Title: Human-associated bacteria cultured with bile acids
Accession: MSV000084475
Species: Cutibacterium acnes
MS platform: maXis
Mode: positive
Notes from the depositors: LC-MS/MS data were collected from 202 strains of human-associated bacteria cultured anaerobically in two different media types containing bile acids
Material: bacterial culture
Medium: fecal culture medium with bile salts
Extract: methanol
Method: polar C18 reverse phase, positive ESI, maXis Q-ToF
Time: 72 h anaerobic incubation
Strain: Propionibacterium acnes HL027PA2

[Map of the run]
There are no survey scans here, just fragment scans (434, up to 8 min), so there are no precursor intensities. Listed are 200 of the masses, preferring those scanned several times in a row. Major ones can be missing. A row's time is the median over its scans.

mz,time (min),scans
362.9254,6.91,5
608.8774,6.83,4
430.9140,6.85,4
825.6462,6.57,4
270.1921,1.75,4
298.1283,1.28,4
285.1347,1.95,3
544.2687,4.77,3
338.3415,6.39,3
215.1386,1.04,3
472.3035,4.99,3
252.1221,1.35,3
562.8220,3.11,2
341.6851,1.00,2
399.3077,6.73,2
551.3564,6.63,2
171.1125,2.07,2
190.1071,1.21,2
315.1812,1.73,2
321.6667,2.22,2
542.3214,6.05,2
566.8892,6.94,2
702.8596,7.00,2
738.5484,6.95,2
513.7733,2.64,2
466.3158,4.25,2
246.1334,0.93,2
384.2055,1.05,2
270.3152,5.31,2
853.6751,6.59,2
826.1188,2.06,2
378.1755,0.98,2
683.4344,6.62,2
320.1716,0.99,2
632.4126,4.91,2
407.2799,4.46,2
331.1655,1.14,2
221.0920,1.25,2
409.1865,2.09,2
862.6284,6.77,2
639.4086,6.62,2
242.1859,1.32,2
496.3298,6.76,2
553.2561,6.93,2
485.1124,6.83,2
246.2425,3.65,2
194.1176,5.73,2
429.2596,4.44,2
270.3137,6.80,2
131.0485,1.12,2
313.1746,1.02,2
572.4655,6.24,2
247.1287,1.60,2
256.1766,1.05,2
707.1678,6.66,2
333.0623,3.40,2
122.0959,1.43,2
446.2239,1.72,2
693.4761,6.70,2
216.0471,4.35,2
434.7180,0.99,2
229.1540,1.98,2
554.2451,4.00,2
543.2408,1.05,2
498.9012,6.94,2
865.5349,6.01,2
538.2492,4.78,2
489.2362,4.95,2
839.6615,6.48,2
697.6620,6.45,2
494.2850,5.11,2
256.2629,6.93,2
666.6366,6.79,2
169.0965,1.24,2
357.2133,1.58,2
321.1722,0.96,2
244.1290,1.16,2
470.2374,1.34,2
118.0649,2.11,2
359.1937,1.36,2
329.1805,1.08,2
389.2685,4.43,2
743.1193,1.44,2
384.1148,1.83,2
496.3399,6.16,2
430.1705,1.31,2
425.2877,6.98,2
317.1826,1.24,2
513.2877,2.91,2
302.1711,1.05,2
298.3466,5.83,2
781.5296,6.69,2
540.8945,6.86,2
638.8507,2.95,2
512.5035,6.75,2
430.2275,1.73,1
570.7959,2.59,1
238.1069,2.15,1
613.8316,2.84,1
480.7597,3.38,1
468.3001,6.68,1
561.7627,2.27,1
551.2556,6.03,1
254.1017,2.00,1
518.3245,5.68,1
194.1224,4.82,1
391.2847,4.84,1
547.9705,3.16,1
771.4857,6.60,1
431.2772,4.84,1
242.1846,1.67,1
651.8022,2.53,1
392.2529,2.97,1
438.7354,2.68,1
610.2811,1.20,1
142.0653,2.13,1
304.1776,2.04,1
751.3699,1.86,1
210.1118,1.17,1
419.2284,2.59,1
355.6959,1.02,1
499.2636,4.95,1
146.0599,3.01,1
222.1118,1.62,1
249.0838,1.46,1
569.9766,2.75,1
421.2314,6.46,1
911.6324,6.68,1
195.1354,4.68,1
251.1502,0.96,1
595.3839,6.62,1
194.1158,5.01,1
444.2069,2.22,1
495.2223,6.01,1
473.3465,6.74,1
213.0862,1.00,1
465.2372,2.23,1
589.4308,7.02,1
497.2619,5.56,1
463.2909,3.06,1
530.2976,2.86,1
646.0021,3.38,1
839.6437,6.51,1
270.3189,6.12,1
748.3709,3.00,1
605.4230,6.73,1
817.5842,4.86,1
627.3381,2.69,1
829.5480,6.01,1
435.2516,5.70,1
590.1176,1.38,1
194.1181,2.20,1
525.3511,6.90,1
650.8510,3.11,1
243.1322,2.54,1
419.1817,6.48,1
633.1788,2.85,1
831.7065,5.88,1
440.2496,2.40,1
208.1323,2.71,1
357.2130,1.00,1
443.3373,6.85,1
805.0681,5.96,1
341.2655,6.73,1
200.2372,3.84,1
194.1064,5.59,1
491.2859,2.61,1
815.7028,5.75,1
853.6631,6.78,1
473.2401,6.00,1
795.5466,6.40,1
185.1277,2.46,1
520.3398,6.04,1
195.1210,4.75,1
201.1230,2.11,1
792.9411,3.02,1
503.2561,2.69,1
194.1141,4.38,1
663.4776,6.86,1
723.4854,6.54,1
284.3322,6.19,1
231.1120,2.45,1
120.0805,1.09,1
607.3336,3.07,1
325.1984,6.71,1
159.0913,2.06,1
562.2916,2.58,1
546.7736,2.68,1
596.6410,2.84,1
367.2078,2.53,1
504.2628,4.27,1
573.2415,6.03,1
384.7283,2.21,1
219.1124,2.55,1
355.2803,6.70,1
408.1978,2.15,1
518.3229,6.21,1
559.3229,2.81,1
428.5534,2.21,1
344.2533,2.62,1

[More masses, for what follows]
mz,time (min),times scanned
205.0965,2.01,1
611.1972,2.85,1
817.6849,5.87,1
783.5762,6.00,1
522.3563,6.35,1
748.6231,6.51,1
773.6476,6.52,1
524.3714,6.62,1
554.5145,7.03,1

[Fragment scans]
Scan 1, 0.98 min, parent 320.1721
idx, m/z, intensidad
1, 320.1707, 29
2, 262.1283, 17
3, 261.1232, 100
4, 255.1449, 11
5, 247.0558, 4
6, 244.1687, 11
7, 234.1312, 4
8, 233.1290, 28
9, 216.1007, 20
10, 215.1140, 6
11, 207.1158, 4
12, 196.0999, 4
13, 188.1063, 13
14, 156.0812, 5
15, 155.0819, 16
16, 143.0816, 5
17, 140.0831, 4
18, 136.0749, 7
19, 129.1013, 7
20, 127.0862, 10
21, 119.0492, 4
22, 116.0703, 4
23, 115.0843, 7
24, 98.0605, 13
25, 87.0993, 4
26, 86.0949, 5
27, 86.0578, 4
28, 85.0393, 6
Assigned ions: 261.1232 C14H17N2O3+, 233.1290 C13H17N2O2+, 216.1007 C13H14NO2+, 155.0819 C7H11N2O2+. Tentatively N=C(N)NCCCC1NC(=O)C(Cc2ccc(O)cc2)NC1=O or a related isomer (C15H21N5O3, [M+H]+).

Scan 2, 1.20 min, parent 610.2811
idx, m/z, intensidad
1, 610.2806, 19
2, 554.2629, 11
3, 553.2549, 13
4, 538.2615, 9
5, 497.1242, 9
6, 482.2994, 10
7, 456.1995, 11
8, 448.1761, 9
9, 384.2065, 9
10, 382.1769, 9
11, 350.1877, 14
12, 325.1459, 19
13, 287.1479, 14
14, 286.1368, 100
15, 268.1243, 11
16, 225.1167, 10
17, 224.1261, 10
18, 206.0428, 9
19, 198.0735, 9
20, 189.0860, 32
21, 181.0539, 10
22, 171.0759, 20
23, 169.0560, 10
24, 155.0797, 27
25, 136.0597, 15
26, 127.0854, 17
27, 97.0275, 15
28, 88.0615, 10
Tentatively NCC(=O)N1CCCC1C(=O)N1CC(O)CC1C(=O)NCC(=O)N1CCCC1C(=O)N1CC(O)CC1C(=O)NCC(=O)O or a related isomer (C26H39N7O10, [M+H]+). A better scan would help confirm this.

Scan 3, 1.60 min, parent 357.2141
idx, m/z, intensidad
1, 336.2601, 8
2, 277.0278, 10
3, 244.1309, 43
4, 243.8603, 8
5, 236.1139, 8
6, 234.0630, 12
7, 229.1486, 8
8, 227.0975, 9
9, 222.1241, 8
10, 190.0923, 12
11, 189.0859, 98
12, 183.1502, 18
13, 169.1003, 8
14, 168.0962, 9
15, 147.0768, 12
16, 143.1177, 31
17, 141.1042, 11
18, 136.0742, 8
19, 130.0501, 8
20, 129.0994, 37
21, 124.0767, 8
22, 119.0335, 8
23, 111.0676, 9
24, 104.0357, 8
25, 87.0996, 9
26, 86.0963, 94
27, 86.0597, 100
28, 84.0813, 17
Tentatively Ile-Pro-Gln, CCC(C)C(N)C(=O)N1CCCC1C(=O)NC(CCC(N)=O)C(=O)O or a related isomer (C16H28N4O5, [M+H]+). A better scan would help confirm this.
Chance of each structure for C16H28N4O5 [M+H]+:
  Ile-Pro-Gln, CCC(C)C(N)C(=O)N1CCCC1C(=O)NC(CCC(N)=O)C(=O)O (0.35)
  Leu-Pro-Gln, CC(C)CC(N)C(=O)N1CCCC1C(=O)NC(CCC(N)=O)C(=O)O (0.18)
  something else (0.47)

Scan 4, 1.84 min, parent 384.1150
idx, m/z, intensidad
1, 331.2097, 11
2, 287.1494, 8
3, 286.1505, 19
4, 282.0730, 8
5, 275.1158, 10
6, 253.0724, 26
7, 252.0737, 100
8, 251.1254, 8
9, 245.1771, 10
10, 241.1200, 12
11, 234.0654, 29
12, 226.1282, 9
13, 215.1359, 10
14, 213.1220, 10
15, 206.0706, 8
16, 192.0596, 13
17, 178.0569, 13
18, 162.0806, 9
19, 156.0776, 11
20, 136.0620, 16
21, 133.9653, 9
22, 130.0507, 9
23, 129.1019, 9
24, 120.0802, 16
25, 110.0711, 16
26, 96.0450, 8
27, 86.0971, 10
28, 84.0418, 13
Neutral losses: C5H8O4 to 252.0737. Tentatively S-N6-succinyladenosine, O=C(O)CC(Nc1ncnc2c1ncn2C1OC(CO)C(O)C1O)C(=O)O (C14H17N5O8, [M+H]+).
Chance of each structure for C14H17N5O8 [M+H]+:
  S-N6-succinyladenosine, O=C(O)CC(Nc1ncnc2c1ncn2C1OC(CO)C(O)C1O)C(=O)O (0.67)
  Nc1nc2c(c(=O)[nH]1)n(CC=CC(=O)O)c(=O)n2C1OC(CO)C(O)C1O (0.06)
  something else (0.27)

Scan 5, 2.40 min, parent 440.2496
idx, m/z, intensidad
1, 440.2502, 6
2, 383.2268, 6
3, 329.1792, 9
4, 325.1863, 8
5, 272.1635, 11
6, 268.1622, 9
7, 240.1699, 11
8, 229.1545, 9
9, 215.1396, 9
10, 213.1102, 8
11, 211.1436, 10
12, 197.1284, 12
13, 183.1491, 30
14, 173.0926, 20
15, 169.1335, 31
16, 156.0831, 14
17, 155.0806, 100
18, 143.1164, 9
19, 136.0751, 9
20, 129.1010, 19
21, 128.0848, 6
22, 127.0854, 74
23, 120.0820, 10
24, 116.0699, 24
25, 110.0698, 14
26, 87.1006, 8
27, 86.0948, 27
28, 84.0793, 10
Assigned ions: 183.1491 C10H19N2O+, 169.1335 C9H17N2O+, 155.0806 C7H11N2O2+, 127.0854 C6H11N2O+. Tentatively CC(C)CC(NC(=O)C1CCCN1C(=O)CN)C(=O)NCC(=O)N1CCCC1C(=O)O or a related isomer (C20H33N5O6, [M+H]+). Class: Polypeptides.
Chance of each structure for C20H33N5O6 [M+H]+:
  CC(C)CC(NC(=O)C1CCCN1C(=O)CN)C(=O)NCC(=O)N1CCCC1C(=O)O (0.39)
  CCC(C)C(NC(=O)C1CCCN1C(=O)CN)C(=O)NCC(=O)N1CCCC1C(=O)O (0.15)
  something else (0.46)

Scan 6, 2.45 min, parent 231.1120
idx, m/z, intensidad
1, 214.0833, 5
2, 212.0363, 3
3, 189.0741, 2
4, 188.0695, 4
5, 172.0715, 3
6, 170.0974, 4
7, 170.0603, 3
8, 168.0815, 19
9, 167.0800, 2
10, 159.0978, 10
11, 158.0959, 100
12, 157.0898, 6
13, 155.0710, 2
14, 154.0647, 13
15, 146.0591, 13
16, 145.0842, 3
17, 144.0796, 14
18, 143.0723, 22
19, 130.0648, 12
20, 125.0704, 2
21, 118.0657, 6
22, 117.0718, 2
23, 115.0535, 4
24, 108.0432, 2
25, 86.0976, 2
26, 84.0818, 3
Fragments: 168.0815 C12H10N+, 158.0959 C11H12N+, 144.0796 C10H10N+. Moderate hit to Tetrahydroharman-3-carboxylic acid, CC1NC(C(=O)O)Cc2c1[nH]c1ccccc21; C13H14N2O2 as [M+H]+. The formula is firmer than the structure. Class: Alkaloids and derivatives / Harmala alkaloids.

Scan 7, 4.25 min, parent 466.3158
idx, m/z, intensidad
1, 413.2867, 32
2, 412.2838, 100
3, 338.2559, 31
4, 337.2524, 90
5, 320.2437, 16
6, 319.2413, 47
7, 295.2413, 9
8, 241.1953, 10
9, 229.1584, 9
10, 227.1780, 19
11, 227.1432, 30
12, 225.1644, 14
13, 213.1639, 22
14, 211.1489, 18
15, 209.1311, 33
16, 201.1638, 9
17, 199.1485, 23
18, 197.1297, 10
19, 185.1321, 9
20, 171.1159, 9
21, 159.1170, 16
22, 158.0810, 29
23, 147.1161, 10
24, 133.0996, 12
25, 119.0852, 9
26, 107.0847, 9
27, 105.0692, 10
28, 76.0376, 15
C26H43NO6, seen as [M+H]+. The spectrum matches glycocholic acid, CC(CCC(=O)NCC(=O)O)C1CCC2C3C(O)CC4CC(O)CCC4(C)C3CC(O)C12C (MSI level 2). Compound class: Steroids and steroid derivatives.

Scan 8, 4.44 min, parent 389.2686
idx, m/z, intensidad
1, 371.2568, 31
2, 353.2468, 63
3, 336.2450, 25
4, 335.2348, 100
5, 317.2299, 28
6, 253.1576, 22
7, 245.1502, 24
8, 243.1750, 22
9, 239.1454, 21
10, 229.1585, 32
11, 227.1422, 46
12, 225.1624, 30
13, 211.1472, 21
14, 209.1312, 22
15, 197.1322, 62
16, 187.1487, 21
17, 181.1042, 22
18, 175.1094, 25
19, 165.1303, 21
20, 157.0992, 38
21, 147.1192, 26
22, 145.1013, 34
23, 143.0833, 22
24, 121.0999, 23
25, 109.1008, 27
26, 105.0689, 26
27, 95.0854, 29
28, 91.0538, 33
Neutral losses: H2O to 371.2568, 2 H2O to 353.2468, 3 H2O to 335.2348. Fragments: 353.2468 C24H33O2+, 335.2348 C24H31O+. [M+H-H2O]+ of C24H38O5; probably 7-Ketodeoxycholic acid, CC(CCC(=O)O)C1CCC2C3C(=O)CC4CC(O)CCC4(C)C3CC(O)C12C or a near isomer. Class: Steroids and steroid derivatives.
Chance of each structure:
  7-Ketodeoxycholic acid, CC(CCC(=O)O)C1CCC2C3C(=O)CC4CC(O)CCC4(C)C3CC(O)C12C as [M+H-H2O]+ (0.43)
  3,12-Diketocholanic acid, CC(CCC(=O)O)C1CCC2C3CCC4CC(=O)CCC4(C)C3CC(=O)C12C as [M+H]+ (0.09)
  something else (0.48)

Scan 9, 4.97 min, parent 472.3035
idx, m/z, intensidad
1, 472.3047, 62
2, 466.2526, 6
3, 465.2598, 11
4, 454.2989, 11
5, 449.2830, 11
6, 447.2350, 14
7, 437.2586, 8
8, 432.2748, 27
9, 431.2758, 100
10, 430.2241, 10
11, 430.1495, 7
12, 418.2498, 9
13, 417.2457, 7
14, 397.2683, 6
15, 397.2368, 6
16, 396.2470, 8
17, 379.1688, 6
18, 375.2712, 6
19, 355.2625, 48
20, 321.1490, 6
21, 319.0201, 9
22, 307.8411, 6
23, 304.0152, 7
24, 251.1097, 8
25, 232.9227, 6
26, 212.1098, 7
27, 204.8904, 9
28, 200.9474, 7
[M+Na]+ of C26H43NO5; probably glycodeoxycholic acid, CC(CCC(=O)NCC(=O)O)C1CCC2C3CCC4CC(O)CCC4(C)C3CC(O)C12C or a near isomer. Class: Steroids and steroid derivatives. A better scan would help confirm this.
Chance of each structure for C26H43NO5 [M+Na]+:
  glycodeoxycholic acid, CC(CCC(=O)NCC(=O)O)C1CCC2C3CCC4CC(O)CCC4(C)C3CC(O)C12C (0.31)
  Glycohyodeoxycholic acid, CC(CCC(=O)NCC(=O)O)C1CCC2C3CC(O)C4CC(O)CCC4(C)C3CCC12C (0.05)
  CC(CCC(=O)O)C1CCC2C3CCC4CC(OC(=O)CN)CCC4(C)C3CC(O)C12C (0.04)
  something else (0.60)

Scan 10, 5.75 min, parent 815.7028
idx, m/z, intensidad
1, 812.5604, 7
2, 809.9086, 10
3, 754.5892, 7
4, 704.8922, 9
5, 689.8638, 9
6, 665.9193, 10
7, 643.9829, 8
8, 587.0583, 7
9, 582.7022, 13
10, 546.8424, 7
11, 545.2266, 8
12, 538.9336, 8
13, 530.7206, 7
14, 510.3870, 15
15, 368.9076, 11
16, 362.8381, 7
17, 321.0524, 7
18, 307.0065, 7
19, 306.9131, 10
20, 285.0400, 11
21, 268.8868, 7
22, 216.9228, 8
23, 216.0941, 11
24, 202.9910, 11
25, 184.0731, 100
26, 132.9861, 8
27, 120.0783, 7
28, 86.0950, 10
Assigned ions: 510.3870 C26H57NO6P+, 184.0731 C5H15NO4P+, 86.0950 C5H12N+. Fragments are those of a sphingomyelin. Mass fits SM 42:1;O2, C47H95N2O6P, as [M+H]+.

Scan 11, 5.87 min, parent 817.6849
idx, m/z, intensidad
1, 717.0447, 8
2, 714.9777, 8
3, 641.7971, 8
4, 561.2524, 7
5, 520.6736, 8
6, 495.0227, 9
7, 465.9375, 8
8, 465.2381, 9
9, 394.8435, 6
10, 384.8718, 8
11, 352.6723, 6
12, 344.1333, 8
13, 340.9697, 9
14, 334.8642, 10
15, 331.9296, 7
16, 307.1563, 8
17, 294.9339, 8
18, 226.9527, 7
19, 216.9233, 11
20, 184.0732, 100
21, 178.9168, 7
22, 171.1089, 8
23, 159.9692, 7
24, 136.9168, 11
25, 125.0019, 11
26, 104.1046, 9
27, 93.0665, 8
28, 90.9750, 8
Tentatively the lipid PC O-38:2 (C46H90NO7P, [M+NH4]+). A better scan would help confirm this.

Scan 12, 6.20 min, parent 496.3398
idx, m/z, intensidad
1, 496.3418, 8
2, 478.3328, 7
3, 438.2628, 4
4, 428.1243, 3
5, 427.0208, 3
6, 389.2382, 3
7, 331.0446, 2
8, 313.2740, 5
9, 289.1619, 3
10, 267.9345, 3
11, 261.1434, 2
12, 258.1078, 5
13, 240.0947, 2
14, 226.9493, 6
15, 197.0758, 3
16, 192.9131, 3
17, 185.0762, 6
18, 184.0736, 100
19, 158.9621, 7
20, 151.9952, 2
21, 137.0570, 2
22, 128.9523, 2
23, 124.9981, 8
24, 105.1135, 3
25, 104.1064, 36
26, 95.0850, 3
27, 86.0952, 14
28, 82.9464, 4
Level 3: C24H50NO7P | [M+H]+ | LPC 16:0 or isomer. Belongs to lysophosphatidylcholine.

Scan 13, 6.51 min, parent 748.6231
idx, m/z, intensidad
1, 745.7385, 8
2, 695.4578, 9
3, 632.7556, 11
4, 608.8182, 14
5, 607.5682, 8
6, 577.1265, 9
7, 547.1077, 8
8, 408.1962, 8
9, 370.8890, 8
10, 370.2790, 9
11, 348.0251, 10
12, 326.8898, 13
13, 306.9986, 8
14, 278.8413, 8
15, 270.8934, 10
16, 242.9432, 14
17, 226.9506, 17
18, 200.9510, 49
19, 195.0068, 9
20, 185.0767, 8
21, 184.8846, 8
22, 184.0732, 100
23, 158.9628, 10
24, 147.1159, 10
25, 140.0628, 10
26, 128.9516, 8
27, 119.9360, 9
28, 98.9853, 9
Fragments: 184.0732 C5H15NO4P+, 147.1159 C11H15+. [M+H]+ of PC O-34:0, C42H86NO7P (rule-based lipid annotation).

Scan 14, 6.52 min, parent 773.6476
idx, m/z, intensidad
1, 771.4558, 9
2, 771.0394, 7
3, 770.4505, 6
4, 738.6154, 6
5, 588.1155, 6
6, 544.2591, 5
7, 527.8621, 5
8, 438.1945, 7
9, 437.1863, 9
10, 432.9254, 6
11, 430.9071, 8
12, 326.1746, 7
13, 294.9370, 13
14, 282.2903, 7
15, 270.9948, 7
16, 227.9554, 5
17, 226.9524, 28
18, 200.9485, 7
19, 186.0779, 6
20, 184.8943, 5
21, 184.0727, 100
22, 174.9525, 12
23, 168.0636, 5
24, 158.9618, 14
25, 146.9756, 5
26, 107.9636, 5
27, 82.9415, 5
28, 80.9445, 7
Probably SM 39:1;O2, C44H89N2O6P, as [M+H]+. A better scan would help confirm this.

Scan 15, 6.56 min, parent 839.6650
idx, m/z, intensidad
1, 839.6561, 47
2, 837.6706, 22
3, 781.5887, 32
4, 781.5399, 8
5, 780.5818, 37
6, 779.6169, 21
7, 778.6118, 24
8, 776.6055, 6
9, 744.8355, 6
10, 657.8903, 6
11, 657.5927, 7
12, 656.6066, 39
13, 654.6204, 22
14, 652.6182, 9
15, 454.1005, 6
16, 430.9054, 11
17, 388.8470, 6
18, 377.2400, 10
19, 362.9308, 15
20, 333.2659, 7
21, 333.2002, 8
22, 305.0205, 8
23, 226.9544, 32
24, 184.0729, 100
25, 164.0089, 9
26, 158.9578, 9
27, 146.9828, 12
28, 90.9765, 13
Fragment formulas: 781.5887 C44H82N2O7P+, 780.5818 C45H83NO7P+, 184.0729 C5H15NO4P+. Probably PC O-40:5, C48H88NO7P, as [M+NH4]+.

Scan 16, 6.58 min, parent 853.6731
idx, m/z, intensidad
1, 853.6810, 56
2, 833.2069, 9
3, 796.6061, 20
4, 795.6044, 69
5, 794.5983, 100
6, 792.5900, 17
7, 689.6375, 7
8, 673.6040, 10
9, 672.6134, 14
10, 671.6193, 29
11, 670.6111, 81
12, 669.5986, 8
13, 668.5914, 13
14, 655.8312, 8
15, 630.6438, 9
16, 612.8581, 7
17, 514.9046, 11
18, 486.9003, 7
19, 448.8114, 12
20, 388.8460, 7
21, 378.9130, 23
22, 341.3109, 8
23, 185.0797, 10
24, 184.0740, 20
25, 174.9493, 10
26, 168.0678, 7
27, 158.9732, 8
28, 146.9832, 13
Neutral losses: C3H9N to 794.5983. Probably SM 42:1;O3, C47H95N2O7P, as [M+Na]+.

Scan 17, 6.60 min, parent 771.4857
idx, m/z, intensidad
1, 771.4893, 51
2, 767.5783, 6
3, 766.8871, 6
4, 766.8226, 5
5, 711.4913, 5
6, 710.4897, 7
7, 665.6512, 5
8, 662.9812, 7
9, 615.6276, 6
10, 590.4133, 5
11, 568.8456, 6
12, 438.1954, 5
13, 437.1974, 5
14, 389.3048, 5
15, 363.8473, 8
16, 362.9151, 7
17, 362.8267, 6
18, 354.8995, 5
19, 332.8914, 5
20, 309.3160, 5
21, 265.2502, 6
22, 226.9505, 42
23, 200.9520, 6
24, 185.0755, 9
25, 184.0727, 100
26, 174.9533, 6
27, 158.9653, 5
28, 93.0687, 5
Tentatively the lipid PS 34:5 (C40H68NO10P, [M+NH4]+). A better scan would help confirm this.

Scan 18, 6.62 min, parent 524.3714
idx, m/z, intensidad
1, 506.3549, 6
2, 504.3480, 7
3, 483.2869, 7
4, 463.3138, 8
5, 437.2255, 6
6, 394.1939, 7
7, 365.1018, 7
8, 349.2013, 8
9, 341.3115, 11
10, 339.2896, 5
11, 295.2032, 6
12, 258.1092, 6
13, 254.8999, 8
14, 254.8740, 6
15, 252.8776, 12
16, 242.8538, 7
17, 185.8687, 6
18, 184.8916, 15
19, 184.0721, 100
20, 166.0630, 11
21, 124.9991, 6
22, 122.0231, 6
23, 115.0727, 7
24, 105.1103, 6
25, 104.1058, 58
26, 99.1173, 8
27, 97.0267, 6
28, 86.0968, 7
Fragment formulas: 463.3138 C24H48O6P+, 184.0721 C5H15NO4P+, 166.0630 C5H13NO3P+, 104.1058 C5H14NO+. lysophosphatidylcholine; LPC 18:0; C26H54NO7P; [M+H]+.

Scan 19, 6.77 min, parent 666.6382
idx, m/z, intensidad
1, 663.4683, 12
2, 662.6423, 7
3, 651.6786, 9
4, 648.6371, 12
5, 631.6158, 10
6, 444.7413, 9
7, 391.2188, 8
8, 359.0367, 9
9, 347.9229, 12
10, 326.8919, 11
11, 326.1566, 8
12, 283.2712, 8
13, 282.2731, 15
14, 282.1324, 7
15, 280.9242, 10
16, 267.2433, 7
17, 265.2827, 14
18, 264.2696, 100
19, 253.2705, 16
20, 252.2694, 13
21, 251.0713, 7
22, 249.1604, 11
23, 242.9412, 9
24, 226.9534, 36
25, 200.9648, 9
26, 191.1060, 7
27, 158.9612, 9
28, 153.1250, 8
Probably Cer 42:1;O3, C42H83NO4, as [M+H]+. Much of the strong signal is not assigned to this ion.

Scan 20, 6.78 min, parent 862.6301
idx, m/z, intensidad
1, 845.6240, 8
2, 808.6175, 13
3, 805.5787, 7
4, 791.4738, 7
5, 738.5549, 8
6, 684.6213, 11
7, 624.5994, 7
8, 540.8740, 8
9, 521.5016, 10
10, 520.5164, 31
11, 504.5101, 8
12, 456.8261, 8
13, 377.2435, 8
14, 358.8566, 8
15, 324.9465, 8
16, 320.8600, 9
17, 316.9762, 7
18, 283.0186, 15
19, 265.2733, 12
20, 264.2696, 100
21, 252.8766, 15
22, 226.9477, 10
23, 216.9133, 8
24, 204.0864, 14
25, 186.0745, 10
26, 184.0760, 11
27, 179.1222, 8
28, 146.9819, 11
Fragments: 808.6175 C43H86NO12+, 264.2696 C18H34N+, 204.0864 C8H14NO5+. Tentatively the lipid Hex2Cer 34:1;O2 (C46H87NO13, [M+H]+).

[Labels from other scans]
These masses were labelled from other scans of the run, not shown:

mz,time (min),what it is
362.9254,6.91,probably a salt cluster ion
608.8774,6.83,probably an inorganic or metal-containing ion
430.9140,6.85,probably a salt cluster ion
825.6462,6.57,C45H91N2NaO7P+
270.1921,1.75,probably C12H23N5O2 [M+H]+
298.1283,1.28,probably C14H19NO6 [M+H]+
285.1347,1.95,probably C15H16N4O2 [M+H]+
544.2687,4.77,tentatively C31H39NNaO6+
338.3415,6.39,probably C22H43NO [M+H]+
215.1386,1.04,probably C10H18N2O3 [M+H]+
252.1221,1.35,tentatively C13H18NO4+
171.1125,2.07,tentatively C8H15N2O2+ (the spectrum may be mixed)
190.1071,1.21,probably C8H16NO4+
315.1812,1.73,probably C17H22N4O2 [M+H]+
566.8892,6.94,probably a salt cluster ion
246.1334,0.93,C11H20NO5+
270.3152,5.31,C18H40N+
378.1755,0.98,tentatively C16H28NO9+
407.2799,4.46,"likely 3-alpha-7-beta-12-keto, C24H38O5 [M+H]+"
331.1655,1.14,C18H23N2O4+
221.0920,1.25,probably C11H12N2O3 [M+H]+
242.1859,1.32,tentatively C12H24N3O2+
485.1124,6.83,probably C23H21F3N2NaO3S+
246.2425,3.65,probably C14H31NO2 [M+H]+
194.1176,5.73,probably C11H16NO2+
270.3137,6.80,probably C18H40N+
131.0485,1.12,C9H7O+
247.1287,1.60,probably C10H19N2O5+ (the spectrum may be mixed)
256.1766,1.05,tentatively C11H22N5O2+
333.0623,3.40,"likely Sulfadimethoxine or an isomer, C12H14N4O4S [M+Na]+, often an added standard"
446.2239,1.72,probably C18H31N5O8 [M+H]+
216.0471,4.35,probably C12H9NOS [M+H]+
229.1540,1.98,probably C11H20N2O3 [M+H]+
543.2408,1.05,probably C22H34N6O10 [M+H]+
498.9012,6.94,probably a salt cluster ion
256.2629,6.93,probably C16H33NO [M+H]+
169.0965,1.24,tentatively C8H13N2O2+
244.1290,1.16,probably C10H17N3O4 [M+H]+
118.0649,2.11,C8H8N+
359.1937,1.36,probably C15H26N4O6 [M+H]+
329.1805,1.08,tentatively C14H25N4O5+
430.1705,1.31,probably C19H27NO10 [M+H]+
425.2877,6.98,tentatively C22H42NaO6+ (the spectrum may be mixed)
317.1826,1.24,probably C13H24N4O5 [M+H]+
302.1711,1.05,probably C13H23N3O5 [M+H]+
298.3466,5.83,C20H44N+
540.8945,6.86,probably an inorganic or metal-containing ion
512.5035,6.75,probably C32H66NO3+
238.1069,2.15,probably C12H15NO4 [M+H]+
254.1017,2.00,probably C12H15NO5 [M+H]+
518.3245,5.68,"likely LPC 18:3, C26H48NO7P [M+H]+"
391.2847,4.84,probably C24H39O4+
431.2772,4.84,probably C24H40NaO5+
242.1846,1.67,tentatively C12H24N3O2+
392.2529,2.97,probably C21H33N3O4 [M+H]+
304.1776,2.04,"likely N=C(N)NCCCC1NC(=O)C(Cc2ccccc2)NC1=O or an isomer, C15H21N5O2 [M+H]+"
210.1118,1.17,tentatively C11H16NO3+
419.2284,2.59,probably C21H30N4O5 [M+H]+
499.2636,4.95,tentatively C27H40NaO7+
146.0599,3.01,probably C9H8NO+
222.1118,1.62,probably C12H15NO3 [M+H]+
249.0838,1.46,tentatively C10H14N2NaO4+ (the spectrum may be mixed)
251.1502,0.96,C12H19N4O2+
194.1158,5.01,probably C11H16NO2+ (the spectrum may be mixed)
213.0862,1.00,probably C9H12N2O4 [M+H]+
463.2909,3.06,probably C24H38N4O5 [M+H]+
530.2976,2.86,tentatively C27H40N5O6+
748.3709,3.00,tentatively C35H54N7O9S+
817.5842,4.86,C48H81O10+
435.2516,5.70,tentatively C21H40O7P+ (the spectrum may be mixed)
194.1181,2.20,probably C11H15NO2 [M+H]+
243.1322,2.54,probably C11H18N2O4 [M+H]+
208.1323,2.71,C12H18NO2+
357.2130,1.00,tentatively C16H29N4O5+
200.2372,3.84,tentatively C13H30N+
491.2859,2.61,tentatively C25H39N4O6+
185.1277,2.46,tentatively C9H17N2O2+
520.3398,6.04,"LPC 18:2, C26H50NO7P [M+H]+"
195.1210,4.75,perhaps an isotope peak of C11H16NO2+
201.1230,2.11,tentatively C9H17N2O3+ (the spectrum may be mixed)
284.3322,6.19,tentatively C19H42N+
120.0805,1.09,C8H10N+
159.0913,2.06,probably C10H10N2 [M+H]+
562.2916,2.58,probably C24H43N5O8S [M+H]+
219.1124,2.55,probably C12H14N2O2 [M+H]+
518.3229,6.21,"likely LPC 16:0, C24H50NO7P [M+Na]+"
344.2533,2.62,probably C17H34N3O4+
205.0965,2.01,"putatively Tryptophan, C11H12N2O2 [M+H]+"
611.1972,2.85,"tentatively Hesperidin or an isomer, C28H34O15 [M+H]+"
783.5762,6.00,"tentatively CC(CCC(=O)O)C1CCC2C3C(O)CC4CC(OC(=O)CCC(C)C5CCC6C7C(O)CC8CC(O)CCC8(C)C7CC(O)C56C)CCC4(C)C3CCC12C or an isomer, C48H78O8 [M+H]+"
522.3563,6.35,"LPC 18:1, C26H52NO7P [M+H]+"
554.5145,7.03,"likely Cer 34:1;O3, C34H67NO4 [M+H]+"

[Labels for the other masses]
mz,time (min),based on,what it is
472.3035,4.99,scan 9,"likely glycodeoxycholic acid or an isomer, C26H43NO5 [M+Na]+"
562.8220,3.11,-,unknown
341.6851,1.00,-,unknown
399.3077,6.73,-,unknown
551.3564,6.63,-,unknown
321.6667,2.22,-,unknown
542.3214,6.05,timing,probably [M+Na]+ of the molecule that gives 520.3398 (LPC 18:2)
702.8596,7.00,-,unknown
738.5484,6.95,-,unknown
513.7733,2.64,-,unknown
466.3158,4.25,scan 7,"putatively glycocholic acid, C26H43NO6 [M+H]+"
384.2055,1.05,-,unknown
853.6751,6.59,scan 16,"likely SM 42:1;O3, C47H95N2O7P [M+Na]+"
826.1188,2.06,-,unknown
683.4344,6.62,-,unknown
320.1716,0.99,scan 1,"tentatively N=C(N)NCCCC1NC(=O)C(Cc2ccc(O)cc2)NC1=O or an isomer, C15H21N5O3 [M+H]+"
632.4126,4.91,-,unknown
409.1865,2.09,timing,probably [2M+H]+ of the molecule that gives 205.0965 (putatively Tryptophan)
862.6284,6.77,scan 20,"tentatively Hex2Cer 34:1;O2, C46H87NO13 [M+H]+"
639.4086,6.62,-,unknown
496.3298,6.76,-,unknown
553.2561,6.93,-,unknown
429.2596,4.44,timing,probably [M+Na]+ of the molecule that gives 407.2799 (likely 3-alpha-7-beta-12-keto)
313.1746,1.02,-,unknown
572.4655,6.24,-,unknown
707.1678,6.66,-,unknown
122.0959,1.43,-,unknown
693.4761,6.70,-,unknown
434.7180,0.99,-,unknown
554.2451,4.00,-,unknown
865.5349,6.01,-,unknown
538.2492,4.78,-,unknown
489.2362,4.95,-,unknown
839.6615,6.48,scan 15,"likely PC O-40:5, C48H88NO7P [M+NH4]+"
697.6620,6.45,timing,probably [2M+Na]+ of the molecule that gives 338.3415 (C22H43NO)
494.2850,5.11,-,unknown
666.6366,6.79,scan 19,"likely Cer 42:1;O3, C42H83NO4 [M+H]+ (the spectrum may be mixed)"
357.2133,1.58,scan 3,"tentatively Ile-Pro-Gln or an isomer, C16H28N4O5 [M+H]+"
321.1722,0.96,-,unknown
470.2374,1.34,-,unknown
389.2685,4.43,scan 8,"likely 7-Ketodeoxycholic acid or an isomer, C24H38O5 [M+H-H2O]+"
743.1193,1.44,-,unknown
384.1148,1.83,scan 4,"tentatively S-N6-succinyladenosine, C14H17N5O8 [M+H]+"
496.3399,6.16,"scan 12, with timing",probably [M+H]+ of the molecule that gives 518.3229 (likely LPC 16:0)
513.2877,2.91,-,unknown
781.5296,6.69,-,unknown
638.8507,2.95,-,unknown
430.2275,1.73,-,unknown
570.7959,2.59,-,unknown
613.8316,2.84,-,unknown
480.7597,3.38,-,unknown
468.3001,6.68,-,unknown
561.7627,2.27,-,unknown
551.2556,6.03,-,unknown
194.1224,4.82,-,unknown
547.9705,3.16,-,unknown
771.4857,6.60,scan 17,"tentatively PS 34:5, C40H68NO10P [M+NH4]+"
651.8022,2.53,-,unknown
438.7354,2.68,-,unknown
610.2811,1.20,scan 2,"tentatively NCC(=O)N1CCCC1C(=O)N1CC(O)CC1C(=O)NCC(=O)N1CCCC1C(=O)N1CC(O)CC1C(=O)NCC(=O)O or an isomer, C26H39N7O10 [M+H]+"
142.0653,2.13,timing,probably [M+H-NH3]+ of the molecule that gives 159.0913 (C10H10N2)
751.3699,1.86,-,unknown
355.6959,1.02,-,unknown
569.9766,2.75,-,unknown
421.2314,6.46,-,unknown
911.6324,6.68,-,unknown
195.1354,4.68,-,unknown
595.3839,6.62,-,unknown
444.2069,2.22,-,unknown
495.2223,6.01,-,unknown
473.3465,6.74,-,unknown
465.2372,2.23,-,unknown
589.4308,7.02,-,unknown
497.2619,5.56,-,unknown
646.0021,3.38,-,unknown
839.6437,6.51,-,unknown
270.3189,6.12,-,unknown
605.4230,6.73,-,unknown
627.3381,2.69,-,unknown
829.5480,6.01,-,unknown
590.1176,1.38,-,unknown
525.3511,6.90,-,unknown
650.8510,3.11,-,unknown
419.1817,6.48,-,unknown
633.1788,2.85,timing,probably [M+Na]+ of the molecule that gives 611.1972 (tentatively Hesperidin or an isomer)
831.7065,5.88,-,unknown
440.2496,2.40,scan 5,"tentatively CC(C)CC(NC(=O)C1CCCN1C(=O)CN)C(=O)NCC(=O)N1CCCC1C(=O)O or an isomer, C20H33N5O6 [M+H]+"
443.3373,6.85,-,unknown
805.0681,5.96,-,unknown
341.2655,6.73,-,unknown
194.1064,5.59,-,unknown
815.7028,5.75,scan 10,"SM 42:1;O2, C47H95N2O6P [M+H]+"
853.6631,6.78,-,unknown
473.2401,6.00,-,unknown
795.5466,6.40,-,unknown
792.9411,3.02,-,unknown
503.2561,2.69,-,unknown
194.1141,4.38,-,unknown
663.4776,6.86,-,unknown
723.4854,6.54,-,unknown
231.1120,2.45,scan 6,"tentatively Tetrahydroharman-3-carboxylic acid or an isomer, C13H14N2O2 [M+H]+"
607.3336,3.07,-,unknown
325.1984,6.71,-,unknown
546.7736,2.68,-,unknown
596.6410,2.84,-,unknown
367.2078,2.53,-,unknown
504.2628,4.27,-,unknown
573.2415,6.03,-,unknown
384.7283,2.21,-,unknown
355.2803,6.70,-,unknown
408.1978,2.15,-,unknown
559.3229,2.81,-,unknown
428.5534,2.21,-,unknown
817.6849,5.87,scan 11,"tentatively PC O-38:2, C46H90NO7P [M+NH4]+"
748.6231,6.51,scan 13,"PC O-34:0, C42H86NO7P [M+H]+"
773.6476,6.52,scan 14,"likely SM 39:1;O2, C44H89N2O6P [M+H]+"
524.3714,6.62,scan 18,"LPC 18:0, C26H54NO7P [M+H]+"

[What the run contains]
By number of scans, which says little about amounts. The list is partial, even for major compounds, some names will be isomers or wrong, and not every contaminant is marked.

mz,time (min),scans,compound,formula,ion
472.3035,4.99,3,likely glycodeoxycholic acid or an isomer,C26H43NO5,[M+Na]+
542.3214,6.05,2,LPC 18:2,C26H50NO7P,probably [M+Na]+
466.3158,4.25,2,putatively glycocholic acid,C26H43NO6,[M+H]+
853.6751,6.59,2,likely SM 42:1;O3,C47H95N2O7P,[M+Na]+
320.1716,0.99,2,tentatively N=C(N)NCCCC1NC(=O)C(Cc2ccc(O)cc2)NC1=O or an isomer,C15H21N5O3,[M+H]+
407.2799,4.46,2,likely 3-alpha-7-beta-12-keto,C24H38O5,[M+H]+
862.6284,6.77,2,tentatively Hex2Cer 34:1;O2,C46H87NO13,[M+H]+
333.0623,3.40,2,"likely Sulfadimethoxine or an isomer, often an added standard",C12H14N4O4S,[M+Na]+
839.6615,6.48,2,likely PC O-40:5,C48H88NO7P,[M+NH4]+
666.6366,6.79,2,likely Cer 42:1;O3 (the spectrum may be mixed),C42H83NO4,[M+H]+
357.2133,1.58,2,tentatively Ile-Pro-Gln or an isomer,C16H28N4O5,[M+H]+
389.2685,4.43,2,likely 7-Ketodeoxycholic acid or an isomer,C24H38O5,[M+H-H2O]+
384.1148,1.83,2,tentatively S-N6-succinyladenosine,C14H17N5O8,[M+H]+
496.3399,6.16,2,likely LPC 16:0,C24H50NO7P,probably [M+H]+
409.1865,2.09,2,putatively Tryptophan,C11H12N2O2,probably [2M+H]+
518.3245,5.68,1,likely LPC 18:3,C26H48NO7P,[M+H]+
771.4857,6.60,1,tentatively PS 34:5,C40H68NO10P,[M+NH4]+
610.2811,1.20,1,tentatively NCC(=O)N1CCCC1C(=O)N1CC(O)CC1C(=O)NCC(=O)N1CCCC1C(=O)N1CC(O)CC1C(=O)NCC(=O)O or an isomer,C26H39N7O10,[M+H]+
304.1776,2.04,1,likely N=C(N)NCCCC1NC(=O)C(Cc2ccccc2)NC1=O or an isomer,C15H21N5O2,[M+H]+
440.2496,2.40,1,tentatively CC(C)CC(NC(=O)C1CCCN1C(=O)CN)C(=O)NCC(=O)N1CCCC1C(=O)O or an isomer,C20H33N5O6,[M+H]+
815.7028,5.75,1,SM 42:1;O2,C47H95N2O6P,[M+H]+
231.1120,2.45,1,tentatively Tetrahydroharman-3-carboxylic acid or an isomer,C13H14N2O2,[M+H]+
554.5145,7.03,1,likely Cer 34:1;O3,C34H67NO4,[M+H]+
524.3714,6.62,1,LPC 18:0,C26H54NO7P,[M+H]+
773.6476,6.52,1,likely SM 39:1;O2,C44H89N2O6P,[M+H]+
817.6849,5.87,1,tentatively PC O-38:2,C46H90NO7P,[M+NH4]+
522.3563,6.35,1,LPC 18:1,C26H52NO7P,[M+H]+
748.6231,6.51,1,PC O-34:0,C42H86NO7P,[M+H]+
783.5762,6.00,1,tentatively CC(CCC(=O)O)C1CCC2C3C(O)CC4CC(OC(=O)CCC(C)C5CCC6C7C(O)CC8CC(O)CCC8(C)C7CC(O)C56C)CCC4(C)C3CCC12C or an isomer,C48H78O8,[M+H]+
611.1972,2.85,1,tentatively Hesperidin or an isomer,C28H34O15,[M+H]+